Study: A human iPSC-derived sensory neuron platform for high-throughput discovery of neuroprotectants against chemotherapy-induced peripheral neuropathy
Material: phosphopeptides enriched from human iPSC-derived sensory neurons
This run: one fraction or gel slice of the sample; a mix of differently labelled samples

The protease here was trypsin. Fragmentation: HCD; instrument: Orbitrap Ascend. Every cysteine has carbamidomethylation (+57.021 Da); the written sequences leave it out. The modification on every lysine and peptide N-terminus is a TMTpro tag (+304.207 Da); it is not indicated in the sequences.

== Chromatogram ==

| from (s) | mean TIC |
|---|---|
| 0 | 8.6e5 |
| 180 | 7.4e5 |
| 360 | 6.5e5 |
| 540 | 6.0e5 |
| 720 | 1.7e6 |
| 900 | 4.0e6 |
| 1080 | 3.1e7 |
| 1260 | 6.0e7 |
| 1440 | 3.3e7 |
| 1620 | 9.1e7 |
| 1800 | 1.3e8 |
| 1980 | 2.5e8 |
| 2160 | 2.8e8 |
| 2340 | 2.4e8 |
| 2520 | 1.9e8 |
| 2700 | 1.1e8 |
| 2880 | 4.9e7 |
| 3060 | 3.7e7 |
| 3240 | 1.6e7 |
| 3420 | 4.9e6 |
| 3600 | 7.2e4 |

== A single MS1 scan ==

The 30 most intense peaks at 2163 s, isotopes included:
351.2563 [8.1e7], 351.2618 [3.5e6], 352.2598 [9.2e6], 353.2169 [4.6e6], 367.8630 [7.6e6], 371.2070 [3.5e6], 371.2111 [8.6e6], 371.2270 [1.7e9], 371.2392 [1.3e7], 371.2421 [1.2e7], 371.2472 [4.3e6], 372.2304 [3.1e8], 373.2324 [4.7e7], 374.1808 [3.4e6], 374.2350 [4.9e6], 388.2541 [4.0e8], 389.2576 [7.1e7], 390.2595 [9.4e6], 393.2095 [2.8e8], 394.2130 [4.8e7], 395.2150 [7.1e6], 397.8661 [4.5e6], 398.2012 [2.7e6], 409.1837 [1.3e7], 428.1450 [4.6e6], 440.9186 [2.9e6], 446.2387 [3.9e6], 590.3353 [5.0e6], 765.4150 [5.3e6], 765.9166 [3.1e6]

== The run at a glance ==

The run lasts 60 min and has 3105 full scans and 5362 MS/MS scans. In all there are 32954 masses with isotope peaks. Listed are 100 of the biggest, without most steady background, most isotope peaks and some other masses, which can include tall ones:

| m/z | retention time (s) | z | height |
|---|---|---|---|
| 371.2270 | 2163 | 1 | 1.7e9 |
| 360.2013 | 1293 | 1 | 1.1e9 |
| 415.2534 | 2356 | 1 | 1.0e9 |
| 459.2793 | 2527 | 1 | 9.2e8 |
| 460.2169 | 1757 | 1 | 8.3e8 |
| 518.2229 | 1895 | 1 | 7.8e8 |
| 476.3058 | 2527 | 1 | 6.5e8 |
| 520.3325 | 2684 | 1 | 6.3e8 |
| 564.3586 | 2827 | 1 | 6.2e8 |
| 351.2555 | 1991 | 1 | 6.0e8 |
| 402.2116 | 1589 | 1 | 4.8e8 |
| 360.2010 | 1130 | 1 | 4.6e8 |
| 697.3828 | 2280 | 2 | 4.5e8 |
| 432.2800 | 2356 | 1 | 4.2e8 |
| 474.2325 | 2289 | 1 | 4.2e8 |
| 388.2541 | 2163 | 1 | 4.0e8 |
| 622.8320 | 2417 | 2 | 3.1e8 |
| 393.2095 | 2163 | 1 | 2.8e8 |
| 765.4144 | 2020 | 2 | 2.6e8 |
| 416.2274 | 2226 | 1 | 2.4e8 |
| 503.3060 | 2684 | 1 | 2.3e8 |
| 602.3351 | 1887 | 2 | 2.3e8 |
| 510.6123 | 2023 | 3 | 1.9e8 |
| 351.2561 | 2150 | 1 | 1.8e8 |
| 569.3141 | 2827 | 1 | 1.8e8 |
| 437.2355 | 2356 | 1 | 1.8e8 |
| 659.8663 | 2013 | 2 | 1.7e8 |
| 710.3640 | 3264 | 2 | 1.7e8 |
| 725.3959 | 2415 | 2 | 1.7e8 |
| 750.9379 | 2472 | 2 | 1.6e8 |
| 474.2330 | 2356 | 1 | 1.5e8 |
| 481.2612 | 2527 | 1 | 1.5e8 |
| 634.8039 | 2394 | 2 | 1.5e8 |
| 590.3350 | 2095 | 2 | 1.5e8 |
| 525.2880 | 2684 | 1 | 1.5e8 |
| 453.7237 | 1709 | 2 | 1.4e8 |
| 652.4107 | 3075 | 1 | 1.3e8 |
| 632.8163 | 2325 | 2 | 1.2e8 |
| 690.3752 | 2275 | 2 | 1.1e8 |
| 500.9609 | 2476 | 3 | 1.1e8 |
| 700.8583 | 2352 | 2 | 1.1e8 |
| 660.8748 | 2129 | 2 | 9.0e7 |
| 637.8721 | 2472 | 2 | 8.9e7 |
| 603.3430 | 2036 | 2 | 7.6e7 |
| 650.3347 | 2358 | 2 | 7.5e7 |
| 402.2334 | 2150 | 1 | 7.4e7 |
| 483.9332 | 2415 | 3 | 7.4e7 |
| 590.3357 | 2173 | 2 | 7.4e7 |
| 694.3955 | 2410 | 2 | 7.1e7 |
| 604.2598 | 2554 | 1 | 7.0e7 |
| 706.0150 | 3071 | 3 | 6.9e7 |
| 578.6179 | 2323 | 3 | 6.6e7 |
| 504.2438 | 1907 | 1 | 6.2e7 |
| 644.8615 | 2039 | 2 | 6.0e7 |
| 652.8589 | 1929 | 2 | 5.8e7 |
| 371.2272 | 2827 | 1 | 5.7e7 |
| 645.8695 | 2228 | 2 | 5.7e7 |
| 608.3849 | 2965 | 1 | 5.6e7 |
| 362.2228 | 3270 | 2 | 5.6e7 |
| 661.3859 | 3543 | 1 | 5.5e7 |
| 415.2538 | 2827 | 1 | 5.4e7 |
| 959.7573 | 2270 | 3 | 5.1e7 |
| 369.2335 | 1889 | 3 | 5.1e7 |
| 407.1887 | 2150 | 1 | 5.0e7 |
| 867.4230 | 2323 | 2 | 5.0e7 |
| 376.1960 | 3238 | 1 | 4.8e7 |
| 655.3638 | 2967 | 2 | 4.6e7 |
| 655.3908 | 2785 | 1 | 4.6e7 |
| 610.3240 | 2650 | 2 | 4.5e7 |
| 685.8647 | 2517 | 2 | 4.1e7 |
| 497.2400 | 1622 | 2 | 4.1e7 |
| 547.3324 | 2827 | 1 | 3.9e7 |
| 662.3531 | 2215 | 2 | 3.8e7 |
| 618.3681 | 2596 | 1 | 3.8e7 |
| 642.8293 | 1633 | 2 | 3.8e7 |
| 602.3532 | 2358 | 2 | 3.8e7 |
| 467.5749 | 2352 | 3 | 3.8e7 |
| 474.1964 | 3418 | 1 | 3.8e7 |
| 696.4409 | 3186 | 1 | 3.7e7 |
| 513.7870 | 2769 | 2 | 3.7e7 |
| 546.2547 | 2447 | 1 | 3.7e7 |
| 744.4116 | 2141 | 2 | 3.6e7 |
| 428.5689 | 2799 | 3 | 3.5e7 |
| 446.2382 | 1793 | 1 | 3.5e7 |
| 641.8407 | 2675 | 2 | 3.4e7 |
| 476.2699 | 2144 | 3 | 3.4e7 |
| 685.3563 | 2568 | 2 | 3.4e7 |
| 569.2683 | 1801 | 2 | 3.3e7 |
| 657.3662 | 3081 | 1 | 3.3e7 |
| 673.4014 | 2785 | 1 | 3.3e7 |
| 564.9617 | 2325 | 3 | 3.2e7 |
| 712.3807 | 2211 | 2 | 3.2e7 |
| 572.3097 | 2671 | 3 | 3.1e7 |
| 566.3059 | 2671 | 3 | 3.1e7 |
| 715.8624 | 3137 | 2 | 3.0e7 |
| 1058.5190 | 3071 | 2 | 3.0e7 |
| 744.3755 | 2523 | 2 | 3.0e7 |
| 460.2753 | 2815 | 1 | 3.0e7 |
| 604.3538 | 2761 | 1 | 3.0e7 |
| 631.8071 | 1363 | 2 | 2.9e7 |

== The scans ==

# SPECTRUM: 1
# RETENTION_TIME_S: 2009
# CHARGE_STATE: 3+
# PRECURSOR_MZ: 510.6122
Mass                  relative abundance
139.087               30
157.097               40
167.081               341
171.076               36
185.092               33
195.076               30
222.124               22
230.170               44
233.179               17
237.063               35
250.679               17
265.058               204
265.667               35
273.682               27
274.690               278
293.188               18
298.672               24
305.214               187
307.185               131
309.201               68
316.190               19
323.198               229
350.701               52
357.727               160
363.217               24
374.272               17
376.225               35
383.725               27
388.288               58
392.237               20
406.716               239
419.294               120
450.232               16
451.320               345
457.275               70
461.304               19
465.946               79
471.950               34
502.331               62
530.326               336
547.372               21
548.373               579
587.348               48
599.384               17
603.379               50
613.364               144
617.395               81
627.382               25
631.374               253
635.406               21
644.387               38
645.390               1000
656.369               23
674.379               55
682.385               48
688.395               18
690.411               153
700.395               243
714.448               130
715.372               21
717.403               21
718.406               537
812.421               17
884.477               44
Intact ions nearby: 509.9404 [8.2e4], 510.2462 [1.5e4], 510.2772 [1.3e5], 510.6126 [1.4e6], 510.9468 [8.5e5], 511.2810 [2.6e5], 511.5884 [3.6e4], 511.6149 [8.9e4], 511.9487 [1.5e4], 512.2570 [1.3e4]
Best candidate: PQTSPS[+79.9663]PK - very high, 99%
Source protein: Adenylyl cyclase-associated protein 1 (CAP1, Q01518)
Annotation:
| m/z | ion |
|---|---|
| 451.32 | y1 +K |
| 548.37 | y2 +P |
| 274.69 | y2²⁺ |
| 715.37 | y3 +S[+79.9663] |
| 812.42 | y4 +P |
| 406.72 | y4²⁺ |
| 450.23 | y5²⁺ +S |
| 530.33 | b2 +PQ |
| 631.37 | b3 +T |
| 718.41 | b4 +S |
| 617.40 | y3-H3PO4 |
| 309.20 | y3-H3PO4²⁺ |
| 714.45 | y4-H3PO4 |
| 357.73 | y4-H3PO4²⁺ |
| 613.36 | b3-H2O |
| 700.40 | b4-H2O |
| 884.48 | b6-H3PO4 |
| 374.27 | a1 |
| 502.33 | a2 |
| 603.38 | a3 |
| 690.41 | a4 |
| 157.10 | int SP-CO |
| 167.08 | int SP-H2O |
| 185.09 | int SP |
| 237.06 | int PS[+79.9663]-CO |
| 265.06 | int PS[+79.9663] |
| 305.21 | whole tag |

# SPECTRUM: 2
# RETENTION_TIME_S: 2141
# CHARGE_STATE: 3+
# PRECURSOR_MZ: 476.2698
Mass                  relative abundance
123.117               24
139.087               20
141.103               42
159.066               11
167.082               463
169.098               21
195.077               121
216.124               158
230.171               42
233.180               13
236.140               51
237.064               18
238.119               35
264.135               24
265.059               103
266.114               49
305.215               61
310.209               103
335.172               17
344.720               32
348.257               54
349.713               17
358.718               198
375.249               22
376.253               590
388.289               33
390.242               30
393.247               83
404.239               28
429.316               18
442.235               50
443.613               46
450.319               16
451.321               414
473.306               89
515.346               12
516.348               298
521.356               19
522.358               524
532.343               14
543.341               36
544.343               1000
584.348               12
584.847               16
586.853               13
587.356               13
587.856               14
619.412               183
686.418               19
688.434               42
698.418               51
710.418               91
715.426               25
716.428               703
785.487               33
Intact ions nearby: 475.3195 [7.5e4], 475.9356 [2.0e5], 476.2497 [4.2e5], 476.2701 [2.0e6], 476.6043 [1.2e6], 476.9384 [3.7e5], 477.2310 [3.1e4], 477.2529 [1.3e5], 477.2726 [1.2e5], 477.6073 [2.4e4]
Best candidate: APAPS[+79.9663]PAK - very high, 99%
Source protein: Paralemmin-1 (PALM, O75781)
Annotation:
| m/z | ion |
|---|---|
| 451.32 | y1 +K |
| 522.36 | y2 +A |
| 619.41 | y3 +P |
| 310.21 | y3²⁺ |
| 442.24 | y5²⁺ +PS[+79.9663] |
| 376.25 | b1 +A |
| 473.31 | b2 +P |
| 544.34 | b3 +A |
| 688.43 | y4-H3PO4 |
| 344.72 | y4-H3PO4²⁺ |
| 785.49 | y5-H3PO4 |
| 393.25 | y5-H3PO4²⁺ |
| 710.42 | b5-H3PO4 |
| 348.26 | a1 |
| 516.35 | a3 |
| 443.61 | prec-H3PO4³⁺ |
| 141.10 | int PA-CO |
| 169.10 | int PA |
| 237.06 | int PS[+79.9663]-CO |
| 265.06 | int PS[+79.9663] |
| 305.22 | whole tag |

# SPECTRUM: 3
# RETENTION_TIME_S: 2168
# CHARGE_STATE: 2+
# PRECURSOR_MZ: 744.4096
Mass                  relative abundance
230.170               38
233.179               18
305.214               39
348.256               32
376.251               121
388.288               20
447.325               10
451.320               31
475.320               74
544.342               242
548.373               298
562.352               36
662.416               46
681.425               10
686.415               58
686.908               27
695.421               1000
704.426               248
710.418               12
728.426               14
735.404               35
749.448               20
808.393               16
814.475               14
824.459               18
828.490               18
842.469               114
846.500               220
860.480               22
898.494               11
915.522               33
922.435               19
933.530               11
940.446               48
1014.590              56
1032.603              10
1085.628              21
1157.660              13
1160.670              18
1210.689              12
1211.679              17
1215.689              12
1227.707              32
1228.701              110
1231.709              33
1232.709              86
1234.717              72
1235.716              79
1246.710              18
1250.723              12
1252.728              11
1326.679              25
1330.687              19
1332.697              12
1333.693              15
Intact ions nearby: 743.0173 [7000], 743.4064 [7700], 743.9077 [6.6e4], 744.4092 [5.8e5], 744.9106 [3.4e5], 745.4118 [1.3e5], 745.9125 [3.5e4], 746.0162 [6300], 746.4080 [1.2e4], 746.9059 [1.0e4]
Best candidate: AVS[+79.9663]PSNPK - very high, 99%
Source protein: Ensconsin (MAP7, Q14244)
Annotation:
| m/z | ion |
|---|---|
| 451.32 | y1 +K |
| 548.37 | y2 +P |
| 662.42 | y3 +N |
| 749.45 | y4 +S |
| 846.50 | y5 +P |
| 376.25 | b1 +A |
| 475.32 | b2 +V |
| 940.45 | b6 |
| 828.49 | y5-H2O |
| 915.52 | y6-H3PO4 |
| 1014.59 | y7-H3PO4 |
| 544.34 | b3-H3PO4 |
| 728.43 | b5-H3PO4 |
| 808.39 | b5-H2O |
| 842.47 | b6-H3PO4 |
| 922.44 | b6-H2O |
| 348.26 | a1 |
| 447.33 | a2 |
| 695.42 | prec-H3PO4²⁺ |
| 735.40 | prec-H2O²⁺ |
| 305.21 | whole tag |

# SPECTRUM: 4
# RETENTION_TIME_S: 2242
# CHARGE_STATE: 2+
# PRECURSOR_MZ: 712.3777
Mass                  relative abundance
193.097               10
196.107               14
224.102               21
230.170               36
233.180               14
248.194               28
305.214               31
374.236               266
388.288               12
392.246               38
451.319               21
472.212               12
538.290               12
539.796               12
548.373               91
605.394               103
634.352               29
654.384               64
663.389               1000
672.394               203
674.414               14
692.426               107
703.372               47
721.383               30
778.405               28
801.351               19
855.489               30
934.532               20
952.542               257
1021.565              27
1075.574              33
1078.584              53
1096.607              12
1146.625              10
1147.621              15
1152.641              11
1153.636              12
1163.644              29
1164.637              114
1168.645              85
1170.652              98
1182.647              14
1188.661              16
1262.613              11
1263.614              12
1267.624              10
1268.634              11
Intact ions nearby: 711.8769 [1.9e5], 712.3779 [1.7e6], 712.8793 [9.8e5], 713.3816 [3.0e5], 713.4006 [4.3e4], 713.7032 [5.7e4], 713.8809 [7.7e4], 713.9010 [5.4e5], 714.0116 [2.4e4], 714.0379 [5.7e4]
Best candidate: S[+79.9663]PYSGPK - very high, 99%
Source protein: RNA-binding protein 39 (RBM39, Q14498)
Annotation:
| m/z | ion |
|---|---|
| 451.32 | y1 +K |
| 548.37 | y2 +P |
| 605.39 | y3 +G |
| 692.43 | y4 +S |
| 855.49 | y5 +Y |
| 952.54 | y6 +P |
| 472.21 | b1 +S[+79.9663] |
| 674.41 | y4-H2O |
| 934.53 | y6-H2O |
| 634.35 | b3-H3PO4 |
| 721.38 | b4-H3PO4 |
| 801.35 | b4-H2O |
| 778.41 | b5-H3PO4 |
| 663.39 | prec-H3PO4²⁺ |
| 703.37 | prec-H2O²⁺ |
| 305.21 | whole tag |

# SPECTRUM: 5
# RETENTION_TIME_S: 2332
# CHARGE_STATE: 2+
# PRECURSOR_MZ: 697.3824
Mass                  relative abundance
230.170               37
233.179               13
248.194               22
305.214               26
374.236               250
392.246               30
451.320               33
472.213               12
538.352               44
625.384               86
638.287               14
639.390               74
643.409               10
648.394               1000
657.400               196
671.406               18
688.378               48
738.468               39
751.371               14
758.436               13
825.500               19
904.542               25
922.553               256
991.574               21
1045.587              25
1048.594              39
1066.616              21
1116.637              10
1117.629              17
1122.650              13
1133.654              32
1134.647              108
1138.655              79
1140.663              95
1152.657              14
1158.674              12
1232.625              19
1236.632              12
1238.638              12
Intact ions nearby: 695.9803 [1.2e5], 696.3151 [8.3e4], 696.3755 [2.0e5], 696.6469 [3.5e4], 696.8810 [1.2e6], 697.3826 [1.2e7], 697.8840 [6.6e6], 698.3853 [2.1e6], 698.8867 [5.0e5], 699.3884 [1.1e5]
Best candidate: S[+79.9663]PSLSSK - very high, 99%
Source protein: Serine/arginine repetitive matrix protein 1 (SRRM1, Q8IYB3) (or a close relative)
Annotation:
| m/z | ion |
|---|---|
| 451.32 | y1 +K |
| 538.35 | y2 +S |
| 625.38 | y3 +S |
| 738.47 | y4 +L |
| 825.50 | y5 +S |
| 922.55 | y6 +P |
| 472.21 | b1 +S[+79.9663] |
| 904.54 | y6-H2O |
| 638.29 | b3-H2O |
| 671.41 | b4-H3PO4 |
| 751.37 | b4-H2O |
| 758.44 | b5-H3PO4 |
| 648.39 | prec-H3PO4²⁺ |
| 688.38 | prec-H2O²⁺ |
| 305.21 | whole tag |

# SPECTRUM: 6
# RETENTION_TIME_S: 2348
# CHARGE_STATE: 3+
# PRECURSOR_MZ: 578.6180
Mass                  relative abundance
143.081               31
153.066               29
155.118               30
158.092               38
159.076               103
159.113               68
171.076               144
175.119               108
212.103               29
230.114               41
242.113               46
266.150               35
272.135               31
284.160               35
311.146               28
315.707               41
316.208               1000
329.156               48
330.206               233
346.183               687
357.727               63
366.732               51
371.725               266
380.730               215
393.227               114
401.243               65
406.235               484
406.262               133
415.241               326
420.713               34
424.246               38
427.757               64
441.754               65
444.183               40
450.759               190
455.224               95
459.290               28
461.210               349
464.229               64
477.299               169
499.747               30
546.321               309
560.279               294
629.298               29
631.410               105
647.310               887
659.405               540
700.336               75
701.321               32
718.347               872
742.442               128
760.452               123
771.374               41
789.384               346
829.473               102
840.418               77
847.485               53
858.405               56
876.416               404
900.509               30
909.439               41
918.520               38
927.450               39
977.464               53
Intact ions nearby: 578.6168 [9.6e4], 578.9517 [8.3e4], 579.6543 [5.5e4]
Best candidate: TAS[+79.9663]LTSAASVDGNR - very high, 99%
Source protein: Protein NDRG2 (NDRG2, Q9UN36)
Annotation:
| m/z | ion |
|---|---|
| 175.12 | y1 +R |
| 346.18 | y3 +GN |
| 461.21 | y4 +D |
| 560.28 | y5 +V |
| 647.31 | y6 +S |
| 718.35 | y7 +A |
| 789.38 | y8 +A |
| 876.42 | y9 +S |
| 977.46 | y10 +T |
| 406.26 | b1 +T |
| 477.30 | b2 +A |
| 158.09 | y1-NH3 |
| 272.14 | y2-NH3 |
| 329.16 | y3-NH3 |
| 444.18 | y4-NH3 |
| 629.30 | y6-H2O |
| 700.34 | y7-H2O |
| 701.32 | y7-NH3 |
| 771.37 | y8-H2O |
| 858.41 | y9-H2O |
| 459.29 | b2-H2O |
| 546.32 | b3-H3PO4 |
| 659.41 | b4-H3PO4 |
| 760.45 | b5-H3PO4 |
| 840.42 | b5-H2O |
| 847.49 | b6-H3PO4 |
| 927.45 | b6-H2O |
| 918.52 | b7-H3PO4 |
| 143.08 | int AA |
| 159.08 | int SA |
| 212.10 | int SAA-H2O |
| 230.11 | int SAA |

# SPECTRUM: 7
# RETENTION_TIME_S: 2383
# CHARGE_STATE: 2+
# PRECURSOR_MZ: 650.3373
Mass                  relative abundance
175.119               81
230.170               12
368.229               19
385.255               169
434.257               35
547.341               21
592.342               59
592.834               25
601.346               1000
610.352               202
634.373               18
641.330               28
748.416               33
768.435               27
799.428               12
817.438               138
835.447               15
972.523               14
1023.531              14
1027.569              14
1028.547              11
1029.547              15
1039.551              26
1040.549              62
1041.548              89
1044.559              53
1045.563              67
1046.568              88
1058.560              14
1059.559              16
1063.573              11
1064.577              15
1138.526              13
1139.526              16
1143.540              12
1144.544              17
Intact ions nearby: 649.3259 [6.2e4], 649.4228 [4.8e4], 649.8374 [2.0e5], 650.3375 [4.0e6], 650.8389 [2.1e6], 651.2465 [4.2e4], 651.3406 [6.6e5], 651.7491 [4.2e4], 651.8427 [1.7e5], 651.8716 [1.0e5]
Best candidate: ELSNS[+79.9663]PLR - very high, 99%
Source protein: Serine/arginine repetitive matrix protein 2 (SRRM2, Q9UQ35)
Annotation:
| m/z | ion |
|---|---|
| 175.12 | y1 +R |
| 385.26 | y3 +PL |
| 434.26 | b1 +E |
| 547.34 | b2 +L |
| 634.37 | b3 +S |
| 748.42 | b4 +N |
| 368.23 | y3-NH3 |
| 768.44 | y7-H3PO4 |
| 817.44 | b5-H3PO4 |
| 1027.57 | b7-H3PO4 |
| 601.35 | prec-H3PO4²⁺ |
| 641.33 | prec-H2O²⁺ |

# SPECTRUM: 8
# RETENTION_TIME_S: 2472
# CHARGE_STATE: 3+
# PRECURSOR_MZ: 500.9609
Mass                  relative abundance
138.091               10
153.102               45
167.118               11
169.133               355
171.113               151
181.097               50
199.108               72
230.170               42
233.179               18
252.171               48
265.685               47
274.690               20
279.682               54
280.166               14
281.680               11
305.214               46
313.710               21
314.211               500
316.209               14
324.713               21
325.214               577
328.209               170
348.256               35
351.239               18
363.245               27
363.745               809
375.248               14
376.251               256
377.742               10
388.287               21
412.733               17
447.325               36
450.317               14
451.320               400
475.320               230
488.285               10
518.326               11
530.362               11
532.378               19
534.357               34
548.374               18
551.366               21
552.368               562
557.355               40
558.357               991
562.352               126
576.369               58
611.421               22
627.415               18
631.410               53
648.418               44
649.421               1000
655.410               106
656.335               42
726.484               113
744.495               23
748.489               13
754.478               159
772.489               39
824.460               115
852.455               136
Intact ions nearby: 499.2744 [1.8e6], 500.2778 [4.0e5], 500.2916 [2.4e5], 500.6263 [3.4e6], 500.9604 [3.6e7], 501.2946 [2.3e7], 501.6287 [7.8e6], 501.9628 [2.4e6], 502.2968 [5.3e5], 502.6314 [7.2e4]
Best candidate: AVT[+79.9663]PVPTK - very high, 99%
Source protein: La-related protein 1 (LARP1, Q6PKG0)
Annotation:
| m/z | ion |
|---|---|
| 451.32 | y1 +K |
| 552.37 | y2 +T |
| 649.42 | y3 +P |
| 325.21 | y3²⁺ |
| 748.49 | y4 +V |
| 376.25 | b1 +A |
| 475.32 | b2 +V |
| 656.34 | b3 +T[+79.9663] |
| 852.46 | b5 +PV |
| 534.36 | y2-H2O |
| 631.41 | y3-H2O |
| 316.21 | y3-H2O²⁺ |
| 558.36 | b3-H3PO4 |
| 655.41 | b4-H3PO4 |
| 754.48 | b5-H3PO4 |
| 348.26 | a1 |
| 447.33 | a2 |
| 824.46 | a5 |
| 171.11 | int PT-CO |
| 181.10 | int PT-H2O |
| 199.11 | int PT |
| 305.21 | whole tag |

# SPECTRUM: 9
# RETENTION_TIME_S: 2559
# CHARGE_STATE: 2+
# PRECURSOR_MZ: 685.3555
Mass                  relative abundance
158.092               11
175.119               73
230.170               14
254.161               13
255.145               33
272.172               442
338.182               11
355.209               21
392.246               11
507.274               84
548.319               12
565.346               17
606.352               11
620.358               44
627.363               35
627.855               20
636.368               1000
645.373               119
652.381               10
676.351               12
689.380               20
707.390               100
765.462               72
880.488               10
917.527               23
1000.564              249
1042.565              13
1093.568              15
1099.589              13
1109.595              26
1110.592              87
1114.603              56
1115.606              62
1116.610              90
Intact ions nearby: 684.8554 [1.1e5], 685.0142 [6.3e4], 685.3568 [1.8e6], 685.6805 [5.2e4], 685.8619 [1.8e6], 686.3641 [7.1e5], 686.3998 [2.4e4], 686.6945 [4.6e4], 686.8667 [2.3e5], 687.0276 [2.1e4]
Best candidate: SDISPLT[+79.9663]PR - very high, 99%
Source protein: Microtubule-associated protein 1B (MAP1B, P46821)
Annotation:
| m/z | ion |
|---|---|
| 175.12 | y1 +R |
| 272.17 | y2 +P |
| 392.25 | b1 +S |
| 507.27 | b2 +D |
| 620.36 | b3 +I |
| 707.39 | b4 +S |
| 917.53 | b6 +PL |
| 158.09 | y1-NH3 |
| 254.16 | y2-H2O |
| 255.15 | y2-NH3 |
| 355.21 | y3-H3PO4 |
| 565.35 | y5-H3PO4 |
| 652.38 | y6-H3PO4 |
| 765.46 | y7-H3PO4 |
| 880.49 | y8-H3PO4 |
| 689.38 | b4-H2O |
| 1000.56 | b7-H3PO4 |
| 636.37 | prec-H3PO4²⁺ |
| 676.35 | prec-H2O²⁺ |

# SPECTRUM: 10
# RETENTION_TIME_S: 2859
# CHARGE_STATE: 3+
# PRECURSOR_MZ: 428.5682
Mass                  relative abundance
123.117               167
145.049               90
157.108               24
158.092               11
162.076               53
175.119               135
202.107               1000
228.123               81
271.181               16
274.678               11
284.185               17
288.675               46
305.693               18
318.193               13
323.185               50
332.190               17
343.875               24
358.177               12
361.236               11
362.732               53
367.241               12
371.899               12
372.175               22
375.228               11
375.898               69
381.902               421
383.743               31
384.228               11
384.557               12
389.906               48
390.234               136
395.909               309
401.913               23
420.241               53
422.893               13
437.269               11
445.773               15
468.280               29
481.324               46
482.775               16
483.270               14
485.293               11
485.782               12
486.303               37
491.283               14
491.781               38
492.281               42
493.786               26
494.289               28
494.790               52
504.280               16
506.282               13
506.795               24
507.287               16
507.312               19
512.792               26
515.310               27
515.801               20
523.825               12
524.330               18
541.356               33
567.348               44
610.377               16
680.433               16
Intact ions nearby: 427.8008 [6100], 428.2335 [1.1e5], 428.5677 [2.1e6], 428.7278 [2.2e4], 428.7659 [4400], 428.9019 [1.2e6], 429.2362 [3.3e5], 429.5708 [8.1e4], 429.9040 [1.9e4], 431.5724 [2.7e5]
Best candidate: DRS[+79.9663]PLRR - high, 90%
Source protein: RNA-binding protein 14 (RBM14, Q96PK6) (or a close relative)
Annotation:
| m/z | ion |
|---|---|
| 175.12 | y1 +R |
| 541.36 | y4 +PLR |
| 271.18 | y4²⁺ |
| 420.24 | b1 +D |
| 288.68 | b2²⁺ +R |
| 372.18 | b3²⁺ +S[+79.9663] |
| 157.11 | y1-H2O |
| 158.09 | y1-NH3 |
| 524.33 | y4-NH3 |
| 610.38 | y5-H3PO4 |
| 305.69 | y5-H3PO4²⁺ |
| 383.74 | y6-H3PO4²⁺ |
| 323.19 | b3-H3PO4²⁺ |
| 395.91 | prec-H3PO4³⁺ |
| 422.89 | prec-NH3³⁺ |

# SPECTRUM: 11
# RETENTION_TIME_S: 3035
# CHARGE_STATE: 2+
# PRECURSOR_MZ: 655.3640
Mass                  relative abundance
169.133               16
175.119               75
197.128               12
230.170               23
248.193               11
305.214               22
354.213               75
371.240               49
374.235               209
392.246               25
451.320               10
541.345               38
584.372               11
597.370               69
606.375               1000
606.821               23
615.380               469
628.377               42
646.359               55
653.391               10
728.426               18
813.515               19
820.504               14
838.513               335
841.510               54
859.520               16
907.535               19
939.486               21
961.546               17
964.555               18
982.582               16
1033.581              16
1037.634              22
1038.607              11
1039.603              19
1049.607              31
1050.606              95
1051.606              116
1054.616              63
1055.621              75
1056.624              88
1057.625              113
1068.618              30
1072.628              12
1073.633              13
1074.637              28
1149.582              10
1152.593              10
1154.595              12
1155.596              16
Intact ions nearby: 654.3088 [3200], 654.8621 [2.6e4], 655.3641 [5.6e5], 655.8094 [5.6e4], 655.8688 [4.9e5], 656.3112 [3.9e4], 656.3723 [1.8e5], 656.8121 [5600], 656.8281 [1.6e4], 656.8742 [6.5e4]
Best candidate: S[+79.9663]PLSGIPVR - very high, 99%
Source protein: Cytospin-B (SPECC1, Q5M775)
Annotation:
| m/z | ion |
|---|---|
| 175.12 | y1 +R |
| 371.24 | y3 +PV |
| 541.35 | y5 +GI |
| 628.38 | y6 +S |
| 838.51 | y8 +PL |
| 939.49 | b6 |
| 354.21 | y3-NH3 |
| 820.50 | y8-H2O |
| 584.37 | b3-H3PO4 |
| 728.43 | b5-H3PO4 |
| 841.51 | b6-H3PO4 |
| 1037.63 | b8-H3PO4 |
| 606.38 | prec-H3PO4²⁺ |
| 646.36 | prec-H2O²⁺ |
| 169.13 | int PV-CO |
| 197.13 | int PV |
| 305.21 | whole tag |

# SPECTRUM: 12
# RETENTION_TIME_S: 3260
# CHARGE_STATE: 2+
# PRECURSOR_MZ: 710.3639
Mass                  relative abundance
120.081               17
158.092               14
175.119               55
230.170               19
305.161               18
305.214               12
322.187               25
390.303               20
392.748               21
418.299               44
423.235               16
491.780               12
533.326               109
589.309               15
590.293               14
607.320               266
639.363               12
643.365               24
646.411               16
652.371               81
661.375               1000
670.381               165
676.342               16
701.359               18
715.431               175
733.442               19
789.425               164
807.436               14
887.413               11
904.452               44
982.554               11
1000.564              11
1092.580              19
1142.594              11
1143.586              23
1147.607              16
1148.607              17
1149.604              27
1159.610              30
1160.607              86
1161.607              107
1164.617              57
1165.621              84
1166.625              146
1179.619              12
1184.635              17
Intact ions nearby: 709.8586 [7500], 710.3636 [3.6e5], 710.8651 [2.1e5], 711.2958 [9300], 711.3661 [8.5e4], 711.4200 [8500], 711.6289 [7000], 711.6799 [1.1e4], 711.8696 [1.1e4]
Best candidate: IDIS[+79.9663]PSTFR - very high, 98%
Source protein: Thyroid hormone receptor-associated protein 3 (THRAP3, Q9Y2W1)
Annotation:
| m/z | ion |
|---|---|
| 175.12 | y1 +R |
| 322.19 | y2 +F |
| 423.24 | y3 +T |
| 607.32 | y5 +PS |
| 418.30 | b1 +I |
| 533.33 | b2 +D |
| 646.41 | b3 +I |
| 158.09 | y1-NH3 |
| 305.16 | y2-NH3 |
| 589.31 | y5-H2O |
| 590.29 | y5-NH3 |
| 676.34 | y6-H3PO4 |
| 789.43 | y7-H3PO4 |
| 904.45 | y8-H3PO4 |
| 715.43 | b4-H3PO4 |
| 1000.56 | b7-H3PO4 |
| 390.30 | a1 |
| 661.38 | prec-H3PO4²⁺ |
| 701.36 | prec-H2O²⁺ |
| 120.08 | immonium F |
| 305.21 | whole tag |

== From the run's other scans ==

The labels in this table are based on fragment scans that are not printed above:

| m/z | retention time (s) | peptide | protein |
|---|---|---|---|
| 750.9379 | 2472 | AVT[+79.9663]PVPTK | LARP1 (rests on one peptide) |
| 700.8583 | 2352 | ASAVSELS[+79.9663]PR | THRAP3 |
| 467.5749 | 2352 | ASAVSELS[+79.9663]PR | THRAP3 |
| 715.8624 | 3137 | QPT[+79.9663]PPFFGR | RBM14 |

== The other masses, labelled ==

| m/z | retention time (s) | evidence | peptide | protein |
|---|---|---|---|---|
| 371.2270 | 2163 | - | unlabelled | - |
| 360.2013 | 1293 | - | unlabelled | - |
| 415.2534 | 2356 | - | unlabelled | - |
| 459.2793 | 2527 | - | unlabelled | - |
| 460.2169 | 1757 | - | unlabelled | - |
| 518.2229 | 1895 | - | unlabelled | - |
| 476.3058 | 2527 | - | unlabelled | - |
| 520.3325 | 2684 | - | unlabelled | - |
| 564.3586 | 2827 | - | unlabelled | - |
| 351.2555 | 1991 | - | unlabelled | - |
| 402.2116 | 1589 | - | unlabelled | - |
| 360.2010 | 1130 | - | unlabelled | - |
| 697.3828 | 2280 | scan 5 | S[+79.9663]PSLSSK | SRRM1 (or a close relative) |
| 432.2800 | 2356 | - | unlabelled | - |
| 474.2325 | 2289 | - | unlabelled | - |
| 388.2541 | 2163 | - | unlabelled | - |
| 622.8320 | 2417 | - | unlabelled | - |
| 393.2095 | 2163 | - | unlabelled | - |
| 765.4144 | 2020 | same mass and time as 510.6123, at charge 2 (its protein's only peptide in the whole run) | PQTSPS[+79.9663]PK | CAP1 (rests on one peptide) |
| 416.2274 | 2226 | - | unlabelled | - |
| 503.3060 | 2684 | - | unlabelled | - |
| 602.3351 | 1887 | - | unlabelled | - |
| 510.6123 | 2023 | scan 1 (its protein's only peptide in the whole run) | PQTSPS[+79.9663]PK | CAP1 (rests on one peptide) |
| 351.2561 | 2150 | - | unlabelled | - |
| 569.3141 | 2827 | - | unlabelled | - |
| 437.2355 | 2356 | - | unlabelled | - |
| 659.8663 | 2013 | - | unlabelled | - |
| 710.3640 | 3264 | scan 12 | IDIS[+79.9663]PSTFR | THRAP3 |
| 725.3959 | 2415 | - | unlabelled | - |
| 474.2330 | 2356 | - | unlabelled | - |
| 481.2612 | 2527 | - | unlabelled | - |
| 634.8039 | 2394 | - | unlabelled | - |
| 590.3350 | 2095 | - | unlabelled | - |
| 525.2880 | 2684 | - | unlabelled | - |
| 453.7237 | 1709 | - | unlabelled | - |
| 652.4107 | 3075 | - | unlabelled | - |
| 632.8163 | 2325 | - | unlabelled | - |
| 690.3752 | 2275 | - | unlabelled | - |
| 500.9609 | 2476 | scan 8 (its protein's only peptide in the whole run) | AVT[+79.9663]PVPTK | LARP1 (rests on one peptide) |
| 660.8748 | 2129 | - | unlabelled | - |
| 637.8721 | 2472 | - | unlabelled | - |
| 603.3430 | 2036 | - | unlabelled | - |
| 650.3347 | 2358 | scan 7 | ELSNS[+79.9663]PLR | SRRM2 |
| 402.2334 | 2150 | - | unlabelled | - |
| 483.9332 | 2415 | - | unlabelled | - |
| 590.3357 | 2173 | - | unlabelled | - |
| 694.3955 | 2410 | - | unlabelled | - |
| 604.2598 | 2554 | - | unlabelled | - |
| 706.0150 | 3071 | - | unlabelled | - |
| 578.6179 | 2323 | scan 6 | TAS[+79.9663]LTSAASVDGNR | NDRG2 |
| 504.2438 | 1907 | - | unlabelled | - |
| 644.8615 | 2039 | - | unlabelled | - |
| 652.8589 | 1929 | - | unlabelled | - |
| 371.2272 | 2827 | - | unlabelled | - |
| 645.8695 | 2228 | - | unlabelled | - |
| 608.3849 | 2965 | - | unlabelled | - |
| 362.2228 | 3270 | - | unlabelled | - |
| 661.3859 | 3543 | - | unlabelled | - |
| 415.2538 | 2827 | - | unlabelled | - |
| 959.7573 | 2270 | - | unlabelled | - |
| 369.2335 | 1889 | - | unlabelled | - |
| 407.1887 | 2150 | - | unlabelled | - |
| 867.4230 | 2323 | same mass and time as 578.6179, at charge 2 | TAS[+79.9663]LTSAASVDGNR | NDRG2 |
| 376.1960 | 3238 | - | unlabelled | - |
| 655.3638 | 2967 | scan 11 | S[+79.9663]PLSGIPVR | SPECC1 |
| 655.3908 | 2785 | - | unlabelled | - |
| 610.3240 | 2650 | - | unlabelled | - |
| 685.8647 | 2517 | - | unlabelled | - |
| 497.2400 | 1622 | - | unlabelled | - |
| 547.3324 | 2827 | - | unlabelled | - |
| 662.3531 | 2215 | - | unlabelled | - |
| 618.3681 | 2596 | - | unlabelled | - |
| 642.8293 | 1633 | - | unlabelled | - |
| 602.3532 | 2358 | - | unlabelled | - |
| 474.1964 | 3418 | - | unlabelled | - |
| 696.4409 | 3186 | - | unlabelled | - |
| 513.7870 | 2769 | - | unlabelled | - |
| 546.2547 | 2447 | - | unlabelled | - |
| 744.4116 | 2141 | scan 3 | AVS[+79.9663]PSNPK | MAP7 |
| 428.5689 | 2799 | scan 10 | DRS[+79.9663]PLRR | RBM14 (or a close relative) |
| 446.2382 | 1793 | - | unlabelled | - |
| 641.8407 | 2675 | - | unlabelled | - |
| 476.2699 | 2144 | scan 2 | APAPS[+79.9663]PAK | PALM |
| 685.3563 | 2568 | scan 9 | SDISPLT[+79.9663]PR | MAP1B |
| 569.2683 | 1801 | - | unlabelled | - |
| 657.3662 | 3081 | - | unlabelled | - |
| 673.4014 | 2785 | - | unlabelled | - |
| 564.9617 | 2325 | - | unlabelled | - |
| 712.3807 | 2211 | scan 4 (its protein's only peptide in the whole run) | S[+79.9663]PYSGPK | RBM39 (rests on one peptide) |
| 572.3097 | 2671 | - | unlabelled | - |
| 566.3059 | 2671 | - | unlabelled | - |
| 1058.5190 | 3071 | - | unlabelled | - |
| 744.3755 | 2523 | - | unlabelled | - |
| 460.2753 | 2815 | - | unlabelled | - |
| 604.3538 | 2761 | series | probably an ethoxylated polymer, one of a series with steps of C2H4O | - |
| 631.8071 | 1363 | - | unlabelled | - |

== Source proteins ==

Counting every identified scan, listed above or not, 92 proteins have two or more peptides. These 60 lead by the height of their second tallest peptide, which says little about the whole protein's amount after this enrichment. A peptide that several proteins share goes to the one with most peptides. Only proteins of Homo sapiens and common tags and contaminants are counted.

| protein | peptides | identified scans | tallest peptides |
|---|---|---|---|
| Thyroid hormone receptor-associated protein 3 (THRAP3, Q9Y2W1) | 9 | 26 | 1.7e8 1.1e8 3.5e6 |
| RNA-binding protein 14 (RBM14, Q96PK6) | 3 | 17 | 3.5e7 3.0e7 0 |
| Serine/arginine repetitive matrix protein 2 (SRRM2, Q9UQ35) | 26 | 111 | 7.5e7 2.8e7 2.1e7 |
| Paralemmin-1 (PALM, O75781) | 3 | 21 | 3.4e7 1.6e7 1.9e6 |
| Vimentin (VIM, P08670) | 4 | 26 | 2.5e8 6.5e6 3.7e5 |
| Microtubule-associated protein 2 (MAP2, P11137) | 5 | 10 | 1.0e7 5.2e6 1.1e6 |
| RNA-binding motif protein, X chromosome (RBMX, P38159) | 3 | 15 | 1.7e7 4.8e6 7.0e5 |
| Myristoylated alanine-rich C-kinase substrate (MARCKS, P29966) | 3 | 20 | 1.3e7 3.9e6 2.0e5 |
| LIM and calponin homology domains-containing protein 1 (LIMCH1, Q9UPQ0) | 3 | 8 | 1.6e7 3.6e6 1.1e6 |
| Heat shock protein HSP 90-beta (HSP90AB1, P08238) | 3 | 5 | 2.1e7 3.0e6 1.7e6 |
| Serine/arginine repetitive matrix protein 1 (SRRM1, Q8IYB3) | 8 | 26 | 4.5e8 2.4e6 9.8e5 |
| PC4 and SFRS1-interacting protein (PSIP1, O75475) | 3 | 6 | 9.1e6 2.1e6 0 |
| Catenin delta-2 (CTNND2, Q9UQB3) | 3 | 14 | 6.0e6 1.9e6 0 |
| Microtubule-associated protein 1B (MAP1B, P46821) | 7 | 13 | 3.4e7 1.9e6 8.1e5 |
| Neural cell adhesion molecule 1 (NCAM1, P13591) | 2 | 8 | 1.1e7 1.7e6 |
| Bcl-2-associated transcription factor 1 (BCLAF1, Q9NYF8) | 7 | 10 | 2.2e6 1.5e6 1.3e6 |
| Zinc finger CCCH domain-containing protein 13 (ZC3H13, Q5T200) | 3 | 6 | 3.6e6 1.5e6 0 |
| Dihydropyrimidinase-related protein 3 (DPYSL3, Q14195) | 2 | 17 | 1.8e6 1.2e6 |
| Glial fibrillary acidic protein (GFAP, P14136) | 5 | 21 | 2.5e7 1.0e6 5.7e5 |
| Cytospin-B (SPECC1, Q5M775) | 2 | 7 | 4.6e7 1.0e6 |
| RNA-binding protein 15 (RBM15, Q96T37) | 2 | 4 | 5.4e6 1.0e6 |
| Ensconsin (MAP7, Q14244) | 2 | 9 | 3.6e7 9.8e5 |
| Protein NDRG2 (NDRG2, Q9UN36) | 3 | 8 | 6.6e7 9.3e5 0 |
| Hepatic and glial cell adhesion molecule (HEPACAM, Q14CZ8) | 5 | 7 | 1.0e6 8.9e5 8.2e4 |
| GAS2-like protein 1 (GAS2L1, Q99501) | 3 | 6 | 9.2e5 8.9e5 3.6e5 |
| Plectin (PLEC, Q15149) | 4 | 7 | 1.6e7 8.1e5 6.0e5 |
| Microtubule-associated protein 4 (MAP4, P27816) | 2 | 12 | 1.2e6 6.9e5 |
| Treacle protein (TCOF1, Q13428) | 2 | 2 | 7.7e6 6.1e5 |
| Protein scribble homolog (SCRIB, Q14160) | 2 | 4 | 2.9e6 6.0e5 |
| Neuroblast differentiation-associated protein AHNAK (AHNAK, Q09666) | 3 | 9 | 1.3e7 5.7e5 0 |
| Serine/threonine-protein kinase MARK2 (MARK2, Q7KZI7) | 2 | 4 | 9.1e5 5.7e5 |
| Serine/threonine-protein kinase DCLK1 (DCLK1, O15075) | 2 | 3 | 1.2e6 5.6e5 |
| Eukaryotic translation initiation factor 4B (EIF4B, P23588) | 5 | 6 | 2.3e6 5.5e5 4.0e5 |
| Forkhead box protein K1 (FOXK1, P85037) | 2 | 2 | 7.9e5 4.9e5 |
| Heterogeneous nuclear ribonucleoprotein A1 (HNRNPA1, P09651) (or a close relative) | 2 | 3 | 5.2e5 4.4e5 |
| 182 kDa tankyrase-1-binding protein (TNKS1BP1, Q9C0C2) | 2 | 3 | 8.7e5 4.3e5 |
| Zinc finger protein 609 (ZNF609, O15014) | 2 | 4 | 8.1e5 3.9e5 |
| GTP-binding protein 1 (GTPBP1, O00178) | 2 | 3 | 3.6e6 3.6e5 |
| Adenomatous polyposis coli protein (APC, P25054) | 3 | 3 | 5.9e5 3.0e5 0 |
| Kinesin-like protein KIF1B (KIF1B, O60333) | 2 | 3 | 6.6e5 2.1e5 |
| Kinase D-interacting substrate of 220 kDa (KIDINS220, Q9ULH0) | 2 | 2 | 2.9e5 2.1e5 |
| TP53-binding protein 1 (TP53BP1, Q12888) | 2 | 11 | 2.1e6 1.9e5 |
| AF4/FMR2 family member 4 (AFF4, Q9UHB7) | 2 | 2 | 2.4e6 1.9e5 |
| Serine/threonine-protein kinase DCLK2 (DCLK2, Q8N568) | 3 | 5 | 2.0e6 1.8e5 0 |
| CLIP-associating protein 2 (CLASP2, O75122) | 2 | 2 | 2.3e6 1.7e5 |
| Septin-9 (SEPTIN9, Q9UHD8) | 2 | 6 | 2.0e6 1.6e5 |
| Nucleosome-remodeling factor subunit BPTF (BPTF, Q12830) | 2 | 3 | 1.2e6 1.1e5 |
| Pecanex-like protein 3 (PCNX3, Q9H6A9) | 2 | 4 | 1.6e6 9.6e4 |
| Putative RNA-binding protein 15B (RBM15B, Q8NDT2) | 2 | 4 | 3.9e6 9.3e4 |
| Receptor-type tyrosine-protein phosphatase alpha (PTPRA, P18433) | 3 | 8 | 1.3e6 3.8e4 3.2e4 |
| Calnexin (CANX, P27824) | 2 | 2 | 2.8e5 3.6e4 |
| Microtubule-associated protein 1A (MAP1A, P78559) | 2 | 3 | 1.4e6 3.2e4 |
| Prelamin-A/C (LMNA, P02545) | 2 | 3 | 9.2e5 2.3e4 |
| Protein ENL (MLLT1, Q03111) | 2 | 16 | 1.1e6 0 |
| Cdc42 effector protein 4 (CDC42EP4, Q9H3Q1) | 2 | 10 | 1.3e6 0 |
| GATOR2 complex protein WDR59 (WDR59, Q6PJI9) | 2 | 9 | 4.2e6 0 |
| Drebrin (DBN1, Q16643) | 2 | 8 | 0 0 |
| Testis-expressed protein 2 (TEX2, Q8IWB9) | 3 | 7 | 7.1e5 0 0 |
| 7SK snRNA methylphosphate capping enzyme (MEPCE, Q7L2J0) | 2 | 7 | 2.2e6 0 |
| Protein LSM14 homolog A (LSM14A, Q8ND56) | 2 | 7 | 4.3e6 0 |